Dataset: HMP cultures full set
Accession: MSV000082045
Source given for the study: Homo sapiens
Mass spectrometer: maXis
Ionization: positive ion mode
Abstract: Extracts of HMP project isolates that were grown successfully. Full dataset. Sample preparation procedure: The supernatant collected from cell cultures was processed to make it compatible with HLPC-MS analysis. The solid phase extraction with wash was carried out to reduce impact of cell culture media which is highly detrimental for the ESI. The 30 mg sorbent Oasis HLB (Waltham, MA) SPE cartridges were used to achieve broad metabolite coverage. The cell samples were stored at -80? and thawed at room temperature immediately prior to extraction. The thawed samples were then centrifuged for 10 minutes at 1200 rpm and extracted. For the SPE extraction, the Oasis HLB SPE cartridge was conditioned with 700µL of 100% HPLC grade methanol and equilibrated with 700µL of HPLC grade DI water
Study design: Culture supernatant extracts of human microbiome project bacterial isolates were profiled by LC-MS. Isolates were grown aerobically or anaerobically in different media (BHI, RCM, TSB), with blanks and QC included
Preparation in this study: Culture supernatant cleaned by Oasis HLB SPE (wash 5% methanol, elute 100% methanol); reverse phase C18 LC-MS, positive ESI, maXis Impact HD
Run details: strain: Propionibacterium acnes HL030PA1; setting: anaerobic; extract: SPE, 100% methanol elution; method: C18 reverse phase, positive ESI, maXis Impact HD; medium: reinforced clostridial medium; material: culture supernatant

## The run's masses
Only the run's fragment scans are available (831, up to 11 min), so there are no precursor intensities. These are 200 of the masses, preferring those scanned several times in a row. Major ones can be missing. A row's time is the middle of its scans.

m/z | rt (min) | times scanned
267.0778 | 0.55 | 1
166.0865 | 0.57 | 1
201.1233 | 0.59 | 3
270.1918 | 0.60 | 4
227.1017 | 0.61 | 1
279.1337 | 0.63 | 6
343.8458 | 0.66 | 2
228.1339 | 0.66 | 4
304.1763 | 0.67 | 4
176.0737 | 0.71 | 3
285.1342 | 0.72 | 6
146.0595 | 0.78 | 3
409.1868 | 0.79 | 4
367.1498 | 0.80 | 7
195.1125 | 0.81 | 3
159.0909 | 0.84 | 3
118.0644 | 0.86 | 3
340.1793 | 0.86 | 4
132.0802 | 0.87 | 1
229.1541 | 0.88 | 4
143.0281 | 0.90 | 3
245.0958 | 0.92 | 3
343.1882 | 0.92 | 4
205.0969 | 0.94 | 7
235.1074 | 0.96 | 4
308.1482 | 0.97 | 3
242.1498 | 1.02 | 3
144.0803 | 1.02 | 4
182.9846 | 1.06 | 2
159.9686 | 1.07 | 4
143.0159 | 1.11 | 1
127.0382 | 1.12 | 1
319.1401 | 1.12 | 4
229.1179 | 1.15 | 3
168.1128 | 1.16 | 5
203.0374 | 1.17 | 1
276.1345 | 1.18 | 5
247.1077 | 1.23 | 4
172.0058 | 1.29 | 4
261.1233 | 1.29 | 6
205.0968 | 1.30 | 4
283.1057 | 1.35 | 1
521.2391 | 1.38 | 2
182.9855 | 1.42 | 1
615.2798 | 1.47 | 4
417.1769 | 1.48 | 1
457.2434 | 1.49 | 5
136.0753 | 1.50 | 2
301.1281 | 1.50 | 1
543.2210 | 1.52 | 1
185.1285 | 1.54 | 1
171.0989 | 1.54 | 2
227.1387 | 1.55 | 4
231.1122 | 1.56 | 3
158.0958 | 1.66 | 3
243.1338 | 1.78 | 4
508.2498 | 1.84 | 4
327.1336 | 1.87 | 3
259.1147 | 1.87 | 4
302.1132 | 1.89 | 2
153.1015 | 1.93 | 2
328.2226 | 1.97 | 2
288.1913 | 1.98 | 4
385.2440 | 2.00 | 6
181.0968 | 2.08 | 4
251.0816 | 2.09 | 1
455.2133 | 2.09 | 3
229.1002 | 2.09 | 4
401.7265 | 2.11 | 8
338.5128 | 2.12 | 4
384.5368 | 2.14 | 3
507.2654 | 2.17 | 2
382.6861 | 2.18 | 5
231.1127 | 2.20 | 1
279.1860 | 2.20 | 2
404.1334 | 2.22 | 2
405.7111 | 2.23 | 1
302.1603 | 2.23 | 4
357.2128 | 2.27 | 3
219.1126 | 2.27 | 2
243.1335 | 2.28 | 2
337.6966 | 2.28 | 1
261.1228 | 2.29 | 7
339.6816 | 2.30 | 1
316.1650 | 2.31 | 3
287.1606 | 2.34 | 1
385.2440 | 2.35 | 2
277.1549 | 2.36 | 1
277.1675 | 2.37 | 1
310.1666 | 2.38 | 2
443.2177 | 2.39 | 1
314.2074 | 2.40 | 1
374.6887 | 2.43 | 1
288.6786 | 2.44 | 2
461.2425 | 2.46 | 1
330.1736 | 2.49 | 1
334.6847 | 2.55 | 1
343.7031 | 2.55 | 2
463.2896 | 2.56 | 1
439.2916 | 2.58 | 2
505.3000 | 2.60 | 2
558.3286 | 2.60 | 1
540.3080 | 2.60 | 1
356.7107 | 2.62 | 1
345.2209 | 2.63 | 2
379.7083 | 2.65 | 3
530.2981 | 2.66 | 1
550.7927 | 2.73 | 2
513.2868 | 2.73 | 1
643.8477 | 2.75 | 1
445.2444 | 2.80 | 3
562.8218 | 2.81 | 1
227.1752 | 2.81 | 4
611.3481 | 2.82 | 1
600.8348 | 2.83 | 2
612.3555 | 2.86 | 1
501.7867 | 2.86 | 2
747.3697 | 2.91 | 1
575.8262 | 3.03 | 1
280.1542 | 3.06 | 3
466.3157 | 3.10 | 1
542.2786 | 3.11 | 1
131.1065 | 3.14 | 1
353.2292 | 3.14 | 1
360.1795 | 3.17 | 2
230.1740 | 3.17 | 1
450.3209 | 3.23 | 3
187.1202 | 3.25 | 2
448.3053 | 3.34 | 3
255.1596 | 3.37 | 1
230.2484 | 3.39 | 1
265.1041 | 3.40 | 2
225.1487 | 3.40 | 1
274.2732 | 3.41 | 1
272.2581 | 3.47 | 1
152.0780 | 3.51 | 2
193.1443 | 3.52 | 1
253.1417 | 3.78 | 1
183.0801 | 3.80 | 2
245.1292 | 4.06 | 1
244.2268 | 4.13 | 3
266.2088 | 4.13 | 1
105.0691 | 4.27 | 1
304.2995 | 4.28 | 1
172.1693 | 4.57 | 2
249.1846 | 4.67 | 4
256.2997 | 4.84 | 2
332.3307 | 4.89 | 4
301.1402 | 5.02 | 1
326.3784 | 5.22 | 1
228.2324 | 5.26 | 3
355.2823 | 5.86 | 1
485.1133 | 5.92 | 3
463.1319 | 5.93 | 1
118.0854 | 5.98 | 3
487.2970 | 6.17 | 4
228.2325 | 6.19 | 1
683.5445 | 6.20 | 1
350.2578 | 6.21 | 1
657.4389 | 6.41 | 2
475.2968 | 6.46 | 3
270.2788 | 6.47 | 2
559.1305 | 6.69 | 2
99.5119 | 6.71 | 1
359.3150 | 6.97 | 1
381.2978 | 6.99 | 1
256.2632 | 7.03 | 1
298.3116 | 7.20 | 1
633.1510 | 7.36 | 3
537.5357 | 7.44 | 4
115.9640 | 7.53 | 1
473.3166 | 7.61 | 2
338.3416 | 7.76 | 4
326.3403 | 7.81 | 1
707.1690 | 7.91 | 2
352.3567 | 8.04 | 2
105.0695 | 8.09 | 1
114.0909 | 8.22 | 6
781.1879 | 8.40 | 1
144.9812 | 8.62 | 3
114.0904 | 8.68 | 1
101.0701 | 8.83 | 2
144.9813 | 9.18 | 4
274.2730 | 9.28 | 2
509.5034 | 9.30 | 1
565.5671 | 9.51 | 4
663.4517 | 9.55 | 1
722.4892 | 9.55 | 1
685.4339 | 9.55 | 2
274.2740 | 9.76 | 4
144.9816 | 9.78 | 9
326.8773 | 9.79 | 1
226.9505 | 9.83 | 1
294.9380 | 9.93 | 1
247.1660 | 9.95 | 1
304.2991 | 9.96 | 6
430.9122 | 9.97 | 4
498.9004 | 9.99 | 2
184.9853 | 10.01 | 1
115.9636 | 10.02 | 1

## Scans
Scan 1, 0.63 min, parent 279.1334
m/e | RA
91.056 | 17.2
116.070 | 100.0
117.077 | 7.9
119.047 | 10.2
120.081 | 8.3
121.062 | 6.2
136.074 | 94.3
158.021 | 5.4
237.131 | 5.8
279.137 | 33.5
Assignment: Formula C14H18N2O4, ion [M+H]+. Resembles tyrosyl-proline (NC(Cc1ccc(O)cc1)C(=O)N1CCCC1C(=O)O) but not peak for peak; possibly an isomer.
Peak formulas, by exact mass: 136.074 = C8H10NO+ | 120.081 = C8H10N+ | 116.070 = C5H10NO2+

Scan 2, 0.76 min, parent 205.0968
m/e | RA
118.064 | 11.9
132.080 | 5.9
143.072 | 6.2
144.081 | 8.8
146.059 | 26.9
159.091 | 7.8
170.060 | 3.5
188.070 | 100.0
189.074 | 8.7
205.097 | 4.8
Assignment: Level 2: Tryptophan | C11H12N2O2 | [M+H]+ | NC(Cc1c[nH]c2ccccc12)C(=O)O The spectrum does not separate it from O=C(O)CNCc1c[nH]c2ccccc12.
Peak formulas, by exact mass: 205.097 = precursor | 188.070 = C11H10NO2+ | 170.060 = C11H8NO+ | 159.091 = C10H11N2+ | 146.059 = C9H8NO+ | 144.081 = C10H10N+ | 132.080 = C9H10N+ | 118.064 = C8H8N+

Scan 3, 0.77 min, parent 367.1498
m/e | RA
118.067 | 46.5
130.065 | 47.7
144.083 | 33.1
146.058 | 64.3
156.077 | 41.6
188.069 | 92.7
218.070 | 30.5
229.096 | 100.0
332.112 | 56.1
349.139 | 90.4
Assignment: [M+H]+ of C17H22N2O7; probably 1-beta-D-Glucopyranosyl-L-tryptophan, NC(Cc1cn(C2OC(CO)C(O)C(O)C2O)c2ccccc12)C(=O)O or a near isomer. Estimated probability 0.82.
Peak formulas, by exact mass: 349.139 = C17H21N2O6+ | 332.112 = C17H18NO6+ | 229.096 = C13H13N2O2+ | 218.070 = C16H10O+• | 188.069 = C11H10NO2+ | 130.065 = C9H8N+

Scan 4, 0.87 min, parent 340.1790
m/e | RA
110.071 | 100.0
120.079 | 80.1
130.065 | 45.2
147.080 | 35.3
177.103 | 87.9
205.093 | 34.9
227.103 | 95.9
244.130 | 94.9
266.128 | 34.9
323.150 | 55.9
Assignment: Tentatively Alogliptin, Cn1c(=O)cc(N2CCCC(N)C2)n(Cc2ccccc2C#N)c1=O or a related isomer (C18H21N5O2, [M+H]+). This scan alone may not settle the call. Estimated probability 0.70.
Peak formulas, by exact mass: 323.150 = C18H19N4O2+ | 266.128 = C16H16N3O+ | 244.130 = C13H16N4O+• | 177.103 = C10H13N2O+ | 147.080 = C10H11O+ | 130.065 = C9H8N+ | 120.079 = C8H10N+ | 110.071 = C5H8N3+
Ranked candidates for C18H21N5O2 [M+H]+: 0.38 Alogliptin, Cn1c(=O)cc(N2CCCC(N)C2)n(Cc2ccccc2C#N)c1=O | 0.62 not listed

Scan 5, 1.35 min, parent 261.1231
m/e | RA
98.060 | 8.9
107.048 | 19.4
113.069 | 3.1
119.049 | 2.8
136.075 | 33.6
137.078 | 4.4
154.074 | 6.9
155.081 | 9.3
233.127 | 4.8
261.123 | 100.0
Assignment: Level 3: C14H16N2O3 | [M+H]+ | cyclo(tyrosyl-prolyl) or isomer | C1CCC2C(O)=NC(Cc3ccc(O)cc3)C(=O)N12. Belongs to Organic acids and derivatives / Carboxylic acids and derivatives.
Peak formulas, by exact mass: 261.123 = precursor | 233.127 = C13H17N2O2+ | 155.081 = C7H11N2O2+ | 154.074 = C7H10N2O2+• | 136.075 = C8H10NO+ | 119.049 = C8H7O+ | 107.048 = C7H7O+ | 98.060 = C5H8NO+

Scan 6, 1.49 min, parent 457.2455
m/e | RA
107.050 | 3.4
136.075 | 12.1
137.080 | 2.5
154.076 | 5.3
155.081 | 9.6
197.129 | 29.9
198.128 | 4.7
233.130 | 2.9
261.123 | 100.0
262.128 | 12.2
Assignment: Tentatively Mabetailiamide, CC(C)C1NC(=O)C2CCCN2C(=O)C(Cc2ccc(O)cc2)NC(=O)C2CCCN2C1=O or a related isomer (C24H32N4O5, [M+H]+). Estimated probability 0.58. Class: Carboxylic acids and derivatives.
Peak formulas, by exact mass: 261.123 = C14H17N2O3+ | 198.128 = C14H16N+ | 197.129 = C10H17N2O2+ | 155.081 = C7H11N2O2+ | 136.075 = C8H10NO+

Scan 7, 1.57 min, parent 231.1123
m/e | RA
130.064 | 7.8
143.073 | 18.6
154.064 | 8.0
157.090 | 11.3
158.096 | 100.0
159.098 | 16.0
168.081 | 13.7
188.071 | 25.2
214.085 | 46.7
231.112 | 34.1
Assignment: Formula C13H14N2O2, ion [M+H]+. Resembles Tetrahydroharman-3-carboxylic acid (c12ccccc1[nH]c1c2CC(C(=O)O)NC1C) but not peak for peak; possibly an isomer.
Peak formulas, by exact mass: 231.112 = precursor | 214.085 = C13H12NO2+ | 188.071 = C11H10NO2+ | 168.081 = C12H10N+ | 158.096 = C11H12N+ | 154.064 = C11H8N+ | 143.073 = C10H9N+• | 130.064 = C9H8N+

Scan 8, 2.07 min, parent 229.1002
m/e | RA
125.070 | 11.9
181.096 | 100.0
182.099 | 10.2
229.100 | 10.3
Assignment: Tentatively cyclo(methionylpropyl), CSCCC1NC(=O)C2CCCN2C1=O or a related isomer (C10H16N2O2S, [M+H]+). Estimated probability 0.60.
Peak formulas, by exact mass: 229.100 = precursor | 181.096 = C9H13N2O2+ | 125.070 = C6H9N2O+

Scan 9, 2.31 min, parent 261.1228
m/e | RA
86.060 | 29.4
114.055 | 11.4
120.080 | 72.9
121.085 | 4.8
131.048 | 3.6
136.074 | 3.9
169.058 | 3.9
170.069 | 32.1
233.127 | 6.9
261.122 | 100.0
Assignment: Level 3: C14H16N2O3 | [M+H]+ | cyclo(Phe-4-Hyp) or isomer | C1(Cc2ccccc2)NC(=O)C2CC(O)CN2C1=O.
Peak formulas, by exact mass: 261.122 = precursor | 233.127 = C13H17N2O2+ | 170.069 = C7H10N2O3+• | 131.048 = C9H7O+ | 120.080 = C8H10N+ | 114.055 = C5H8NO2+

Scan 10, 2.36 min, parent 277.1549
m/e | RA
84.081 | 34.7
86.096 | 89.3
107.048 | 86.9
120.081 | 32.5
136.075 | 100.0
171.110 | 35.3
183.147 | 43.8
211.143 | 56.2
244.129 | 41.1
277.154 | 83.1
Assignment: Tentatively Cyclo(Tyr-Leu), CC(C)CC1NC(=O)C(Cc2ccc(O)cc2)NC1=O or a related isomer (C15H20N2O3, [M+H]+). Estimated probability 0.64.
Peak formulas, by exact mass: 277.154 = precursor | 211.143 = C11H19N2O2+ | 136.075 = C8H10NO+ | 120.081 = C8H10N+ | 107.048 = C7H7O+ | 86.096 = C5H12N+ | 84.081 = C5H10N+
Ranked candidates for C15H20N2O3 [M+H]+: 0.42 Cyclo(Tyr-Leu), CC(C)CC1NC(=O)C(Cc2ccc(O)cc2)NC1=O | 0.11 CCC(C)C1NC(=O)C(Cc2ccc(O)cc2)NC1=O | 0.47 not listed

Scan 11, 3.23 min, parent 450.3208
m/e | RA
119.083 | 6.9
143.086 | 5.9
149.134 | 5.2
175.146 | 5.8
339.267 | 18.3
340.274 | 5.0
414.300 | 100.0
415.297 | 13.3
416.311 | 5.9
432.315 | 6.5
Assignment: Level 3: C26H43NO5 | [M+H]+ | Glycoursodeoxycholic acid or isomer | CC(CCC(=O)NCC(=O)O)C1CCC2C3C(O)CC4CC(O)CCC4(C)C3CCC12C Alternative with the same formula: Glycohyodeoxycholic acid (CC(CCC(=O)NCC(=O)O)C1CCC2C3CC(O)C4CC(O)CCC4(C)C3CCC12C). Compound class: Lipids and lipid-like molecules / Steroids and steroid derivatives.
Peak formulas, by exact mass: 414.300 = C26H40NO3+ | 339.267 = C24H35O+

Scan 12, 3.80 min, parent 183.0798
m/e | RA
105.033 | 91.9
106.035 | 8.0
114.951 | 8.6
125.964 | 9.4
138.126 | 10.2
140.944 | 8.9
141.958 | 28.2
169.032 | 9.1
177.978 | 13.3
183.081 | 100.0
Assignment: Tentatively Benzophenone, O=C(c1ccccc1)c1ccccc1 or a related isomer (C13H10O, [M+H]+). Estimated probability 0.63. Class: Benzene and substituted derivatives.
Peak formulas, by exact mass: 183.081 = precursor | 105.033 = C7H5O+
Ranked candidates for C13H10O [M+H]+: 0.43 Benzophenone, O=C(c1ccccc1)c1ccccc1 | 0.04 Atractylodin, CC=CC#CC#CC=Cc1ccco1 | 0.53 not listed

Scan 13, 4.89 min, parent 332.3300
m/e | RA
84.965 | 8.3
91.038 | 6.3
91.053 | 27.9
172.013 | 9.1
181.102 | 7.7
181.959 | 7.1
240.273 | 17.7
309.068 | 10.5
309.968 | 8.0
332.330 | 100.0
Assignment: Benzyl-dimethyl-tetradecylammonium, CCCCCCCCCCCCCC[N+](C)(C)Cc1ccccc1 or a close isomer (C23H42N, [M]+).

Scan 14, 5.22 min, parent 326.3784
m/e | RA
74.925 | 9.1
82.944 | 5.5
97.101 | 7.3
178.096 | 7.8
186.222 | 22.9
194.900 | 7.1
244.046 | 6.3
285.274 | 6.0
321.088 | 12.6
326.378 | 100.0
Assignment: Tentatively Didecyl-dimethylammonium, CCCCCCCCCC[N+](C)(C)CCCCCCCCCC or a related isomer (C22H48N, [M]+).

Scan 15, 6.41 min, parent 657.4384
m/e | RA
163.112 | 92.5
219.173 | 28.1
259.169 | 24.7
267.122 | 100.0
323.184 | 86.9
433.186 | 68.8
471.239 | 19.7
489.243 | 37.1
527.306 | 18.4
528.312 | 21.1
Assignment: Tentatively CC(C)(C)c1cc(CCC(=O)OCC(CO)(CO)COC(=O)CCc2cc(C(C)(C)C)c(O)c(C(C)(C)C)c2)cc(C(C)(C)C)c1O (C39H60O8, [M+H]+). Estimated probability 0.57. Class: Benzene and substituted derivatives.
Peak formulas, by exact mass: 489.243 = C27H37O8+ | 471.239 = C27H35O7+ | 433.186 = C23H29O8+ | 323.184 = C18H27O5+ | 267.122 = C14H19O5+ | 259.169 = C17H23O2+ | 219.173 = C15H23O+ | 163.112 = C11H15O+
Ranked candidates for C39H60O8 [M+H]+: 0.57 CC(C)(C)c1cc(CCC(=O)OCC(CO)(CO)COC(=O)CCc2cc(C(C)(C)C)c(O)c(C(C)(C)C)c2)cc(C(C)(C)C)c1O | 0.04 CC(C)(C)c1cc(CCC(=O)OCC(C)(COC(=O)CCc2cc(C(C)(C)C)c(O)c(C(C)(C)C)c2)C(O)O)cc(C(C)(C)C)c1O | 0.39 not listed

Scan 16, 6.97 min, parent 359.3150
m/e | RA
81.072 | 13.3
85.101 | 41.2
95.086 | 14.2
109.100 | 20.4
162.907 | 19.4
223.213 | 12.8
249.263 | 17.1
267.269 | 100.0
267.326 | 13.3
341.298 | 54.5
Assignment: A weak lead: MG 18:0, C21H42O4, [M+H]+.

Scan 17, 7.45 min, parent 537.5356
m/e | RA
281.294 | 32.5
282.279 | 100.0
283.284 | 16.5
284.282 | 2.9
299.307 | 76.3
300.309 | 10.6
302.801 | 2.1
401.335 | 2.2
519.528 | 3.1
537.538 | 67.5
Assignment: Tentatively N-[2-(hexadecanoylamino)ethyl]hexadecanamide, CCCCCCCCCCCCCCCC(=O)NCCNC(=O)CCCCCCCCCCCCCCC or a related isomer (C34H68N2O2, [M+H]+). Estimated probability 0.67. Class: Fatty Acyls.
Peak formulas, by exact mass: 537.538 = precursor | 299.307 = C18H39N2O+ | 282.279 = C18H36NO+ | 281.294 = C18H37N2+

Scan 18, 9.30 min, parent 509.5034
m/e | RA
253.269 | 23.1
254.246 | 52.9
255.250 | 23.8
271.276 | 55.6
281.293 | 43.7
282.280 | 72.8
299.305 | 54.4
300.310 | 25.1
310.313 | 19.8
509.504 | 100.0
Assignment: [M+H]+ of C32H64N2O2; probably N-[2-(tetradecanoylamino)ethyl]hexadecanamide, CCCCCCCCCCCCCCCC(=O)NCCNC(=O)CCCCCCCCCCCCC or a near isomer. This scan alone may not settle the call. Estimated probability 0.73.
Peak formulas, by exact mass: 509.504 = precursor | 299.305 = C18H39N2O+ | 282.280 = C18H36NO+ | 281.293 = C18H37N2+ | 254.246 = C16H32NO+

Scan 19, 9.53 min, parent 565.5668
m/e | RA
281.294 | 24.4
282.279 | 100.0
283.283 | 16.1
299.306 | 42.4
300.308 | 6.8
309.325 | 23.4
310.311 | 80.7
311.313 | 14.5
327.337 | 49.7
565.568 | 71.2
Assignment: [M+H]+ of C36H72N2O2; probably N-[2-(hexadecanoylamino)ethyl]octadecanamide, CCCCCCCCCCCCCCCCCC(=O)NCCNC(=O)CCCCCCCCCCCCCCC or a near isomer. Estimated probability 0.73. Class: Fatty Acyls.
Peak formulas, by exact mass: 565.568 = precursor | 327.337 = C20H43N2O+ | 310.311 = C20H40NO+ | 309.325 = C20H41N2+ | 299.306 = C18H39N2O+ | 282.279 = C18H36NO+ | 281.294 = C18H37N2+

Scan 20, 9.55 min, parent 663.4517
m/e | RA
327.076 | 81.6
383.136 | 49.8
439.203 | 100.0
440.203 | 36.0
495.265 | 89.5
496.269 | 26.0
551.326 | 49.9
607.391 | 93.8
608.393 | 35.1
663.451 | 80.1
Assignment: Tentative: Tris(2,4-di-tert-butylphenyl)phosphate (C42H63O4P, [M+H]+), CC(C)(C)c1ccc(OP(=O)(Oc2ccc(C(C)(C)C)cc2C(C)(C)C)Oc2ccc(C(C)(C)C)cc2C(C)(C)C)c(C(C)(C)C)c1, or a close isomer. Compound class: Organic acids and derivatives / Organic phosphoric acids and derivatives.
Peak formulas, by exact mass: 607.391 = C38H56O4P+ | 551.326 = C34H48O4P+ | 495.265 = C30H40O4P+ | 439.203 = C26H32O4P+ | 327.076 = C18H16O4P+

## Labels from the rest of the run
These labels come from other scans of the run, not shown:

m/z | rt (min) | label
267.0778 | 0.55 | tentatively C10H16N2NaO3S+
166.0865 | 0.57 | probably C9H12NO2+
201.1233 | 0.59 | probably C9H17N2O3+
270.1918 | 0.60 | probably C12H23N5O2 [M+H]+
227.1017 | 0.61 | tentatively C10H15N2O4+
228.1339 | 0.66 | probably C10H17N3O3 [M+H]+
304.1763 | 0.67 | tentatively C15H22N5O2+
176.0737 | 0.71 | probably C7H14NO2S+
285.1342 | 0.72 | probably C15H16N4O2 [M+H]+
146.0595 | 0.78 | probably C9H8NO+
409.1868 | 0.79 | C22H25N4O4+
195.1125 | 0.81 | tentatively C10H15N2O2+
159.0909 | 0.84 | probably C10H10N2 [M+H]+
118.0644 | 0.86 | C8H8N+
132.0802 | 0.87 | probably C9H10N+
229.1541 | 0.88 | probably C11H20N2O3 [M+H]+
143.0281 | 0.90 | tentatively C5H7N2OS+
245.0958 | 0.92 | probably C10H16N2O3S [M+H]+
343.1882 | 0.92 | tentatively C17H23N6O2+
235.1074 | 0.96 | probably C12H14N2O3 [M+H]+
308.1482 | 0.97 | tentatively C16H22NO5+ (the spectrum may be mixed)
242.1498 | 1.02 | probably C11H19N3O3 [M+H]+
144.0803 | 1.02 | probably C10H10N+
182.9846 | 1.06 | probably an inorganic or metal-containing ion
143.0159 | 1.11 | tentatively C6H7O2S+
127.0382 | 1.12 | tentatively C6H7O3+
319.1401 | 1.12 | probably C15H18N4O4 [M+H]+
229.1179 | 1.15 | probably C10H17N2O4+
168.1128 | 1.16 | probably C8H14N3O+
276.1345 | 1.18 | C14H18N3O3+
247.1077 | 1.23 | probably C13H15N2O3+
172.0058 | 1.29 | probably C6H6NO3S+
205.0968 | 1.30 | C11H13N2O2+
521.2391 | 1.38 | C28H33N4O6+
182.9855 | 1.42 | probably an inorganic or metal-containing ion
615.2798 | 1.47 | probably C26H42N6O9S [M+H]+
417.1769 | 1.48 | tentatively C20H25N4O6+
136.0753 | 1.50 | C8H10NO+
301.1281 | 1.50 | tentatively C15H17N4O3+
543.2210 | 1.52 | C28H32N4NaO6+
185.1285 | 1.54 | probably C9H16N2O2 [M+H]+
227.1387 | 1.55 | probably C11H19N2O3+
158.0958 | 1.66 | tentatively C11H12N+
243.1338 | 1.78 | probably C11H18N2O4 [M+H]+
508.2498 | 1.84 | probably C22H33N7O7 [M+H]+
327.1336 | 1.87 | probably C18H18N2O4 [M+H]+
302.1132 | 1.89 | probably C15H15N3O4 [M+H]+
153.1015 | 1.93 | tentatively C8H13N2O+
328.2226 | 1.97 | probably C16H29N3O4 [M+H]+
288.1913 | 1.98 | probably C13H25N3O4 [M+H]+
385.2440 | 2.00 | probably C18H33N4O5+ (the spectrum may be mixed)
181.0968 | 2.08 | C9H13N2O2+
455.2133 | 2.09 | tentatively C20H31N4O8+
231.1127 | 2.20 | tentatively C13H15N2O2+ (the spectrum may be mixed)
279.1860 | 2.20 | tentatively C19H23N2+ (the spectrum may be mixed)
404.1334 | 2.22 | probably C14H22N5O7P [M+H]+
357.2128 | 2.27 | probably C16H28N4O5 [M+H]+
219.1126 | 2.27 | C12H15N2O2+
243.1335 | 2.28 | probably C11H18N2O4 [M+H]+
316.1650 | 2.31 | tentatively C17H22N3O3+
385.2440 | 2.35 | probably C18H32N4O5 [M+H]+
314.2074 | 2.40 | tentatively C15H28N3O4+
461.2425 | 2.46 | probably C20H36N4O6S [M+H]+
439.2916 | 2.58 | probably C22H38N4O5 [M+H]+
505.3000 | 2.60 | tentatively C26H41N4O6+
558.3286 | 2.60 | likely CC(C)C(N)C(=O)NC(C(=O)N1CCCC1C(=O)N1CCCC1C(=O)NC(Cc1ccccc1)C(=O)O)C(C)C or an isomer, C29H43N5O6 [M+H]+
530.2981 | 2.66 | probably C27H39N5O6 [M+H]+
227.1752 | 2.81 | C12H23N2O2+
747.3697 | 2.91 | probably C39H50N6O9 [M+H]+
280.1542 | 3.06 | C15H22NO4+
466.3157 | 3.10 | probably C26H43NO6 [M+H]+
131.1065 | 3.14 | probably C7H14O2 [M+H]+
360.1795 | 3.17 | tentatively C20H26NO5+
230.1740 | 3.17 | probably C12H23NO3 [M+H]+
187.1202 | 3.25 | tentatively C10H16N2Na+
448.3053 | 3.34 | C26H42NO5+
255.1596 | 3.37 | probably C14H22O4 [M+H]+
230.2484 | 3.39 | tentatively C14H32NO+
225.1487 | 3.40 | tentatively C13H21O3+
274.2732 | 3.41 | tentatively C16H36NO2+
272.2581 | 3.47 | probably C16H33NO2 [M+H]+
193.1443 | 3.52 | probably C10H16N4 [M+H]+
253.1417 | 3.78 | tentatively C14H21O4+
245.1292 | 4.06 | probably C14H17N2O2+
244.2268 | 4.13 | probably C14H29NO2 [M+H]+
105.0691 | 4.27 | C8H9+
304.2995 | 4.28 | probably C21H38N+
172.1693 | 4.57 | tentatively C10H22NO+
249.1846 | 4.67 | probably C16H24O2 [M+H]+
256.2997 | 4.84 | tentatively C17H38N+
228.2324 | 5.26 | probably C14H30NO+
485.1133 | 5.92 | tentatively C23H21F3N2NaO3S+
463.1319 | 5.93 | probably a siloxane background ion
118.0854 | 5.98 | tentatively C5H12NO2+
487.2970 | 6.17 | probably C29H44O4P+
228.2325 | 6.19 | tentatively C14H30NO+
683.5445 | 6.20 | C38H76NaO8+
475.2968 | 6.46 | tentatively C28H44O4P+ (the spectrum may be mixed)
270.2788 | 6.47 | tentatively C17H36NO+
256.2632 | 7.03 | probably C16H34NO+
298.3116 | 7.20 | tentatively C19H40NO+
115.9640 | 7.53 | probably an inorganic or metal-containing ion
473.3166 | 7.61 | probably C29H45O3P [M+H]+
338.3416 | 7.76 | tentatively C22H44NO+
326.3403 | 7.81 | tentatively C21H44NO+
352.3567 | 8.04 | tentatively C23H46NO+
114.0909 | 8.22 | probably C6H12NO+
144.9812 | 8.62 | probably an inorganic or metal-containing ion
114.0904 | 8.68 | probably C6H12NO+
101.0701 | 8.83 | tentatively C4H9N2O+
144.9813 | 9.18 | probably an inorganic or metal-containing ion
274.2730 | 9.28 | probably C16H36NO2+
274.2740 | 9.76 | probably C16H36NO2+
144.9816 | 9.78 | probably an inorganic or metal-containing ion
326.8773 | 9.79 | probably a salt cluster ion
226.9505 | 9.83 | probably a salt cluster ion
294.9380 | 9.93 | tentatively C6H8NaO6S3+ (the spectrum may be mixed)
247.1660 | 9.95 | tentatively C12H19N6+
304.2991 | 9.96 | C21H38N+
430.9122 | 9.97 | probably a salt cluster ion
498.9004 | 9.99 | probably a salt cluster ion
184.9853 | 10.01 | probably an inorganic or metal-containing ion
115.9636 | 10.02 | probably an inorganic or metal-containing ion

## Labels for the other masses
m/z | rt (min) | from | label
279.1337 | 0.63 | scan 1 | tentatively tyrosyl-proline or an isomer, C14H18N2O4 [M+H]+
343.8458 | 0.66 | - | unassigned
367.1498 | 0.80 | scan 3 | likely 1-beta-D-Glucopyranosyl-L-tryptophan or an isomer, C17H22N2O7 [M+H]+
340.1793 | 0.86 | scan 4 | tentatively Alogliptin or an isomer, C18H21N5O2 [M+H]+
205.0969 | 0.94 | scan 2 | putatively Tryptophan or an isomer, C11H12N2O2 [M+H]+
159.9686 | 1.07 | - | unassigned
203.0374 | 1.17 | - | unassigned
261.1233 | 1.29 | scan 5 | tentatively cyclo(tyrosyl-prolyl) or an isomer, C14H16N2O3 [M+H]+
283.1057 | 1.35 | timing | probably [M+Na]+ of the molecule that gives 261.1233 (tentatively cyclo(tyrosyl-prolyl) or an isomer)
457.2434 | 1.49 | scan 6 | tentatively Mabetailiamide or an isomer, C24H32N4O5 [M+H]+
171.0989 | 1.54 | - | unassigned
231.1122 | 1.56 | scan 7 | tentatively Tetrahydroharman-3-carboxylic acid or an isomer, C13H14N2O2 [M+H]+
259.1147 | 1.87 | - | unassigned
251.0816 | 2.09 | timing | probably [M+Na]+ of the molecule that gives 229.1002 (tentatively cyclo(methionylpropyl) or an isomer)
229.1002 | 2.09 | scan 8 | tentatively cyclo(methionylpropyl) or an isomer, C10H16N2O2S [M+H]+
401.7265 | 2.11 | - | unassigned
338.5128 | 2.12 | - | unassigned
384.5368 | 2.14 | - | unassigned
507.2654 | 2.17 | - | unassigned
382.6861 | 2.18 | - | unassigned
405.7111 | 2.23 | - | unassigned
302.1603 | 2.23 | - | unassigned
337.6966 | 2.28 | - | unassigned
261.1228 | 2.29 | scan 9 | tentatively cyclo(Phe-4-Hyp) or an isomer, C14H16N2O3 [M+H]+
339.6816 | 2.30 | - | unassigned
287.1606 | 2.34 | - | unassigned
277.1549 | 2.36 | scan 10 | tentatively Cyclo(Tyr-Leu) or an isomer, C15H20N2O3 [M+H]+
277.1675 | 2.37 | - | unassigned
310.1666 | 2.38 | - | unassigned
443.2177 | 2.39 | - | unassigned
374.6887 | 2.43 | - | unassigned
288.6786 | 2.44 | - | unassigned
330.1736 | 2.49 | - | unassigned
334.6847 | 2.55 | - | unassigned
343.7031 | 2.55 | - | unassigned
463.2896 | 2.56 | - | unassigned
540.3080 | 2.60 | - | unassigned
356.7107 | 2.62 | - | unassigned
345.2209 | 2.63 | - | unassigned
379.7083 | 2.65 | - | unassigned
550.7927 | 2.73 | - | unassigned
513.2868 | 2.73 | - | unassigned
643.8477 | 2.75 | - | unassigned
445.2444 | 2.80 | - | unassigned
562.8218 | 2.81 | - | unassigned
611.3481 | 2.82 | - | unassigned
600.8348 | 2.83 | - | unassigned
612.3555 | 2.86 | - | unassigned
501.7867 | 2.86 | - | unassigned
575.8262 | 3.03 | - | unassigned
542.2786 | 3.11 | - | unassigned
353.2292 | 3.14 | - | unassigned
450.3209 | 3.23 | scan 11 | tentatively Glycoursodeoxycholic acid or an isomer, C26H43NO5 [M+H]+
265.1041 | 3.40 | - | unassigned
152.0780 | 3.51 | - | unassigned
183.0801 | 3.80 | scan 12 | tentatively Benzophenone or an isomer, C13H10O [M+H]+, usually a lab contaminant
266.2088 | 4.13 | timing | probably [M+Na]+ of the molecule that gives 244.2268 (C14H29NO2)
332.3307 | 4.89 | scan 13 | likely Benzyl-dimethyl-tetradecylammonium or an isomer, C23H42N [M]+, usually a lab contaminant
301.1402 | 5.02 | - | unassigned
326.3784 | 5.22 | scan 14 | tentatively Didecyl-dimethylammonium or an isomer, C22H48N [M]+, usually a lab contaminant
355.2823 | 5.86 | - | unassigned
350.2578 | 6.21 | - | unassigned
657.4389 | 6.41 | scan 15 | tentatively CC(C)(C)c1cc(CCC(=O)OCC(CO)(CO)COC(=O)CCc2cc(C(C)(C)C)c(O)c(C(C)(C)C)c2)cc(C(C)(C)C)c1O, C39H60O8 [M+H]+, usually a lab contaminant
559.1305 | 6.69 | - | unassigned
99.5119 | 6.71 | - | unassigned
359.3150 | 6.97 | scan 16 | tentatively MG 18:0, C21H42O4 [M+H]+
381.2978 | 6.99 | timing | probably [M+Na]+ of the molecule that gives 359.3150 (tentatively MG 18:0)
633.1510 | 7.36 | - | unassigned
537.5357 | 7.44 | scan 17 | tentatively N-[2-(hexadecanoylamino)ethyl]hexadecanamide or an isomer, C34H68N2O2 [M+H]+, usually a lab contaminant
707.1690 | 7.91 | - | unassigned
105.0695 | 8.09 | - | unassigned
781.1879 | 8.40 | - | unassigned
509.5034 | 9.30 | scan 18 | likely N-[2-(tetradecanoylamino)ethyl]hexadecanamide or an isomer, C32H64N2O2 [M+H]+, usually a lab contaminant
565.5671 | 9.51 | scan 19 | likely N-[2-(hexadecanoylamino)ethyl]octadecanamide or an isomer, C36H72N2O2 [M+H]+, usually a lab contaminant
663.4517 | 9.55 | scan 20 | tentatively Tris(2,4-di-tert-butylphenyl)phosphate or an isomer, C42H63O4P [M+H]+, usually a lab contaminant
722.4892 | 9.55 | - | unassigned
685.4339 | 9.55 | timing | probably [M+Na]+ of the molecule that gives 663.4517 (tentatively Tris(2,4-di-tert-butylphenyl)phosphate or an isomer), usually a lab contaminant

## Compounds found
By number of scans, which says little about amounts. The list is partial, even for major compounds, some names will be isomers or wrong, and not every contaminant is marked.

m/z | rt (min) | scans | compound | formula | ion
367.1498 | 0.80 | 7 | likely 1-beta-D-Glucopyranosyl-L-tryptophan or an isomer | C17H22N2O7 | [M+H]+
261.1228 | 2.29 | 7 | tentatively cyclo(Phe-4-Hyp) or an isomer | C14H16N2O3 | [M+H]+
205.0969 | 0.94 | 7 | putatively Tryptophan or an isomer | C11H12N2O2 | [M+H]+
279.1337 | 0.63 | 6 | tentatively tyrosyl-proline or an isomer | C14H18N2O4 | [M+H]+
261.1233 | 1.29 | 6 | tentatively cyclo(tyrosyl-prolyl) or an isomer | C14H16N2O3 | [M+H]+
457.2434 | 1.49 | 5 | tentatively Mabetailiamide or an isomer | C24H32N4O5 | [M+H]+
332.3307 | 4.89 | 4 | likely Benzyl-dimethyl-tetradecylammonium or an isomer, usually a lab contaminant | C23H42N | [M]+
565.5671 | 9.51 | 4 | likely N-[2-(hexadecanoylamino)ethyl]octadecanamide or an isomer, usually a lab contaminant | C36H72N2O2 | [M+H]+
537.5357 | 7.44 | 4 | tentatively N-[2-(hexadecanoylamino)ethyl]hexadecanamide or an isomer, usually a lab contaminant | C34H68N2O2 | [M+H]+
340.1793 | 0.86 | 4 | tentatively Alogliptin or an isomer | C18H21N5O2 | [M+H]+
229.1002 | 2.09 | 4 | tentatively cyclo(methionylpropyl) or an isomer | C10H16N2O2S | [M+H]+
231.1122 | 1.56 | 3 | tentatively Tetrahydroharman-3-carboxylic acid or an isomer | C13H14N2O2 | [M+H]+
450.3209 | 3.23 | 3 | tentatively Glycoursodeoxycholic acid or an isomer | C26H43NO5 | [M+H]+
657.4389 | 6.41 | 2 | tentatively CC(C)(C)c1cc(CCC(=O)OCC(CO)(CO)COC(=O)CCc2cc(C(C)(C)C)c(O)c(C(C)(C)C)c2)cc(C(C)(C)C)c1O, usually a lab contaminant | C39H60O8 | [M+H]+
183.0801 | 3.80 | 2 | tentatively Benzophenone or an isomer, usually a lab contaminant | C13H10O | [M+H]+
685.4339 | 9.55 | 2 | tentatively Tris(2,4-di-tert-butylphenyl)phosphate or an isomer, usually a lab contaminant | C42H63O4P | probably [M+Na]+
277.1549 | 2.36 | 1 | tentatively Cyclo(Tyr-Leu) or an isomer | C15H20N2O3 | [M+H]+
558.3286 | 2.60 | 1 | likely CC(C)C(N)C(=O)NC(C(=O)N1CCCC1C(=O)N1CCCC1C(=O)NC(Cc1ccccc1)C(=O)O)C(C)C or an isomer | C29H43N5O6 | [M+H]+
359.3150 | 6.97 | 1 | tentatively MG 18:0 | C21H42O4 | [M+H]+
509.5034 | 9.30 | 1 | likely N-[2-(tetradecanoylamino)ethyl]hexadecanamide or an isomer, usually a lab contaminant | C32H64N2O2 | [M+H]+
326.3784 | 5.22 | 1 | tentatively Didecyl-dimethylammonium or an isomer, usually a lab contaminant | C22H48N | [M]+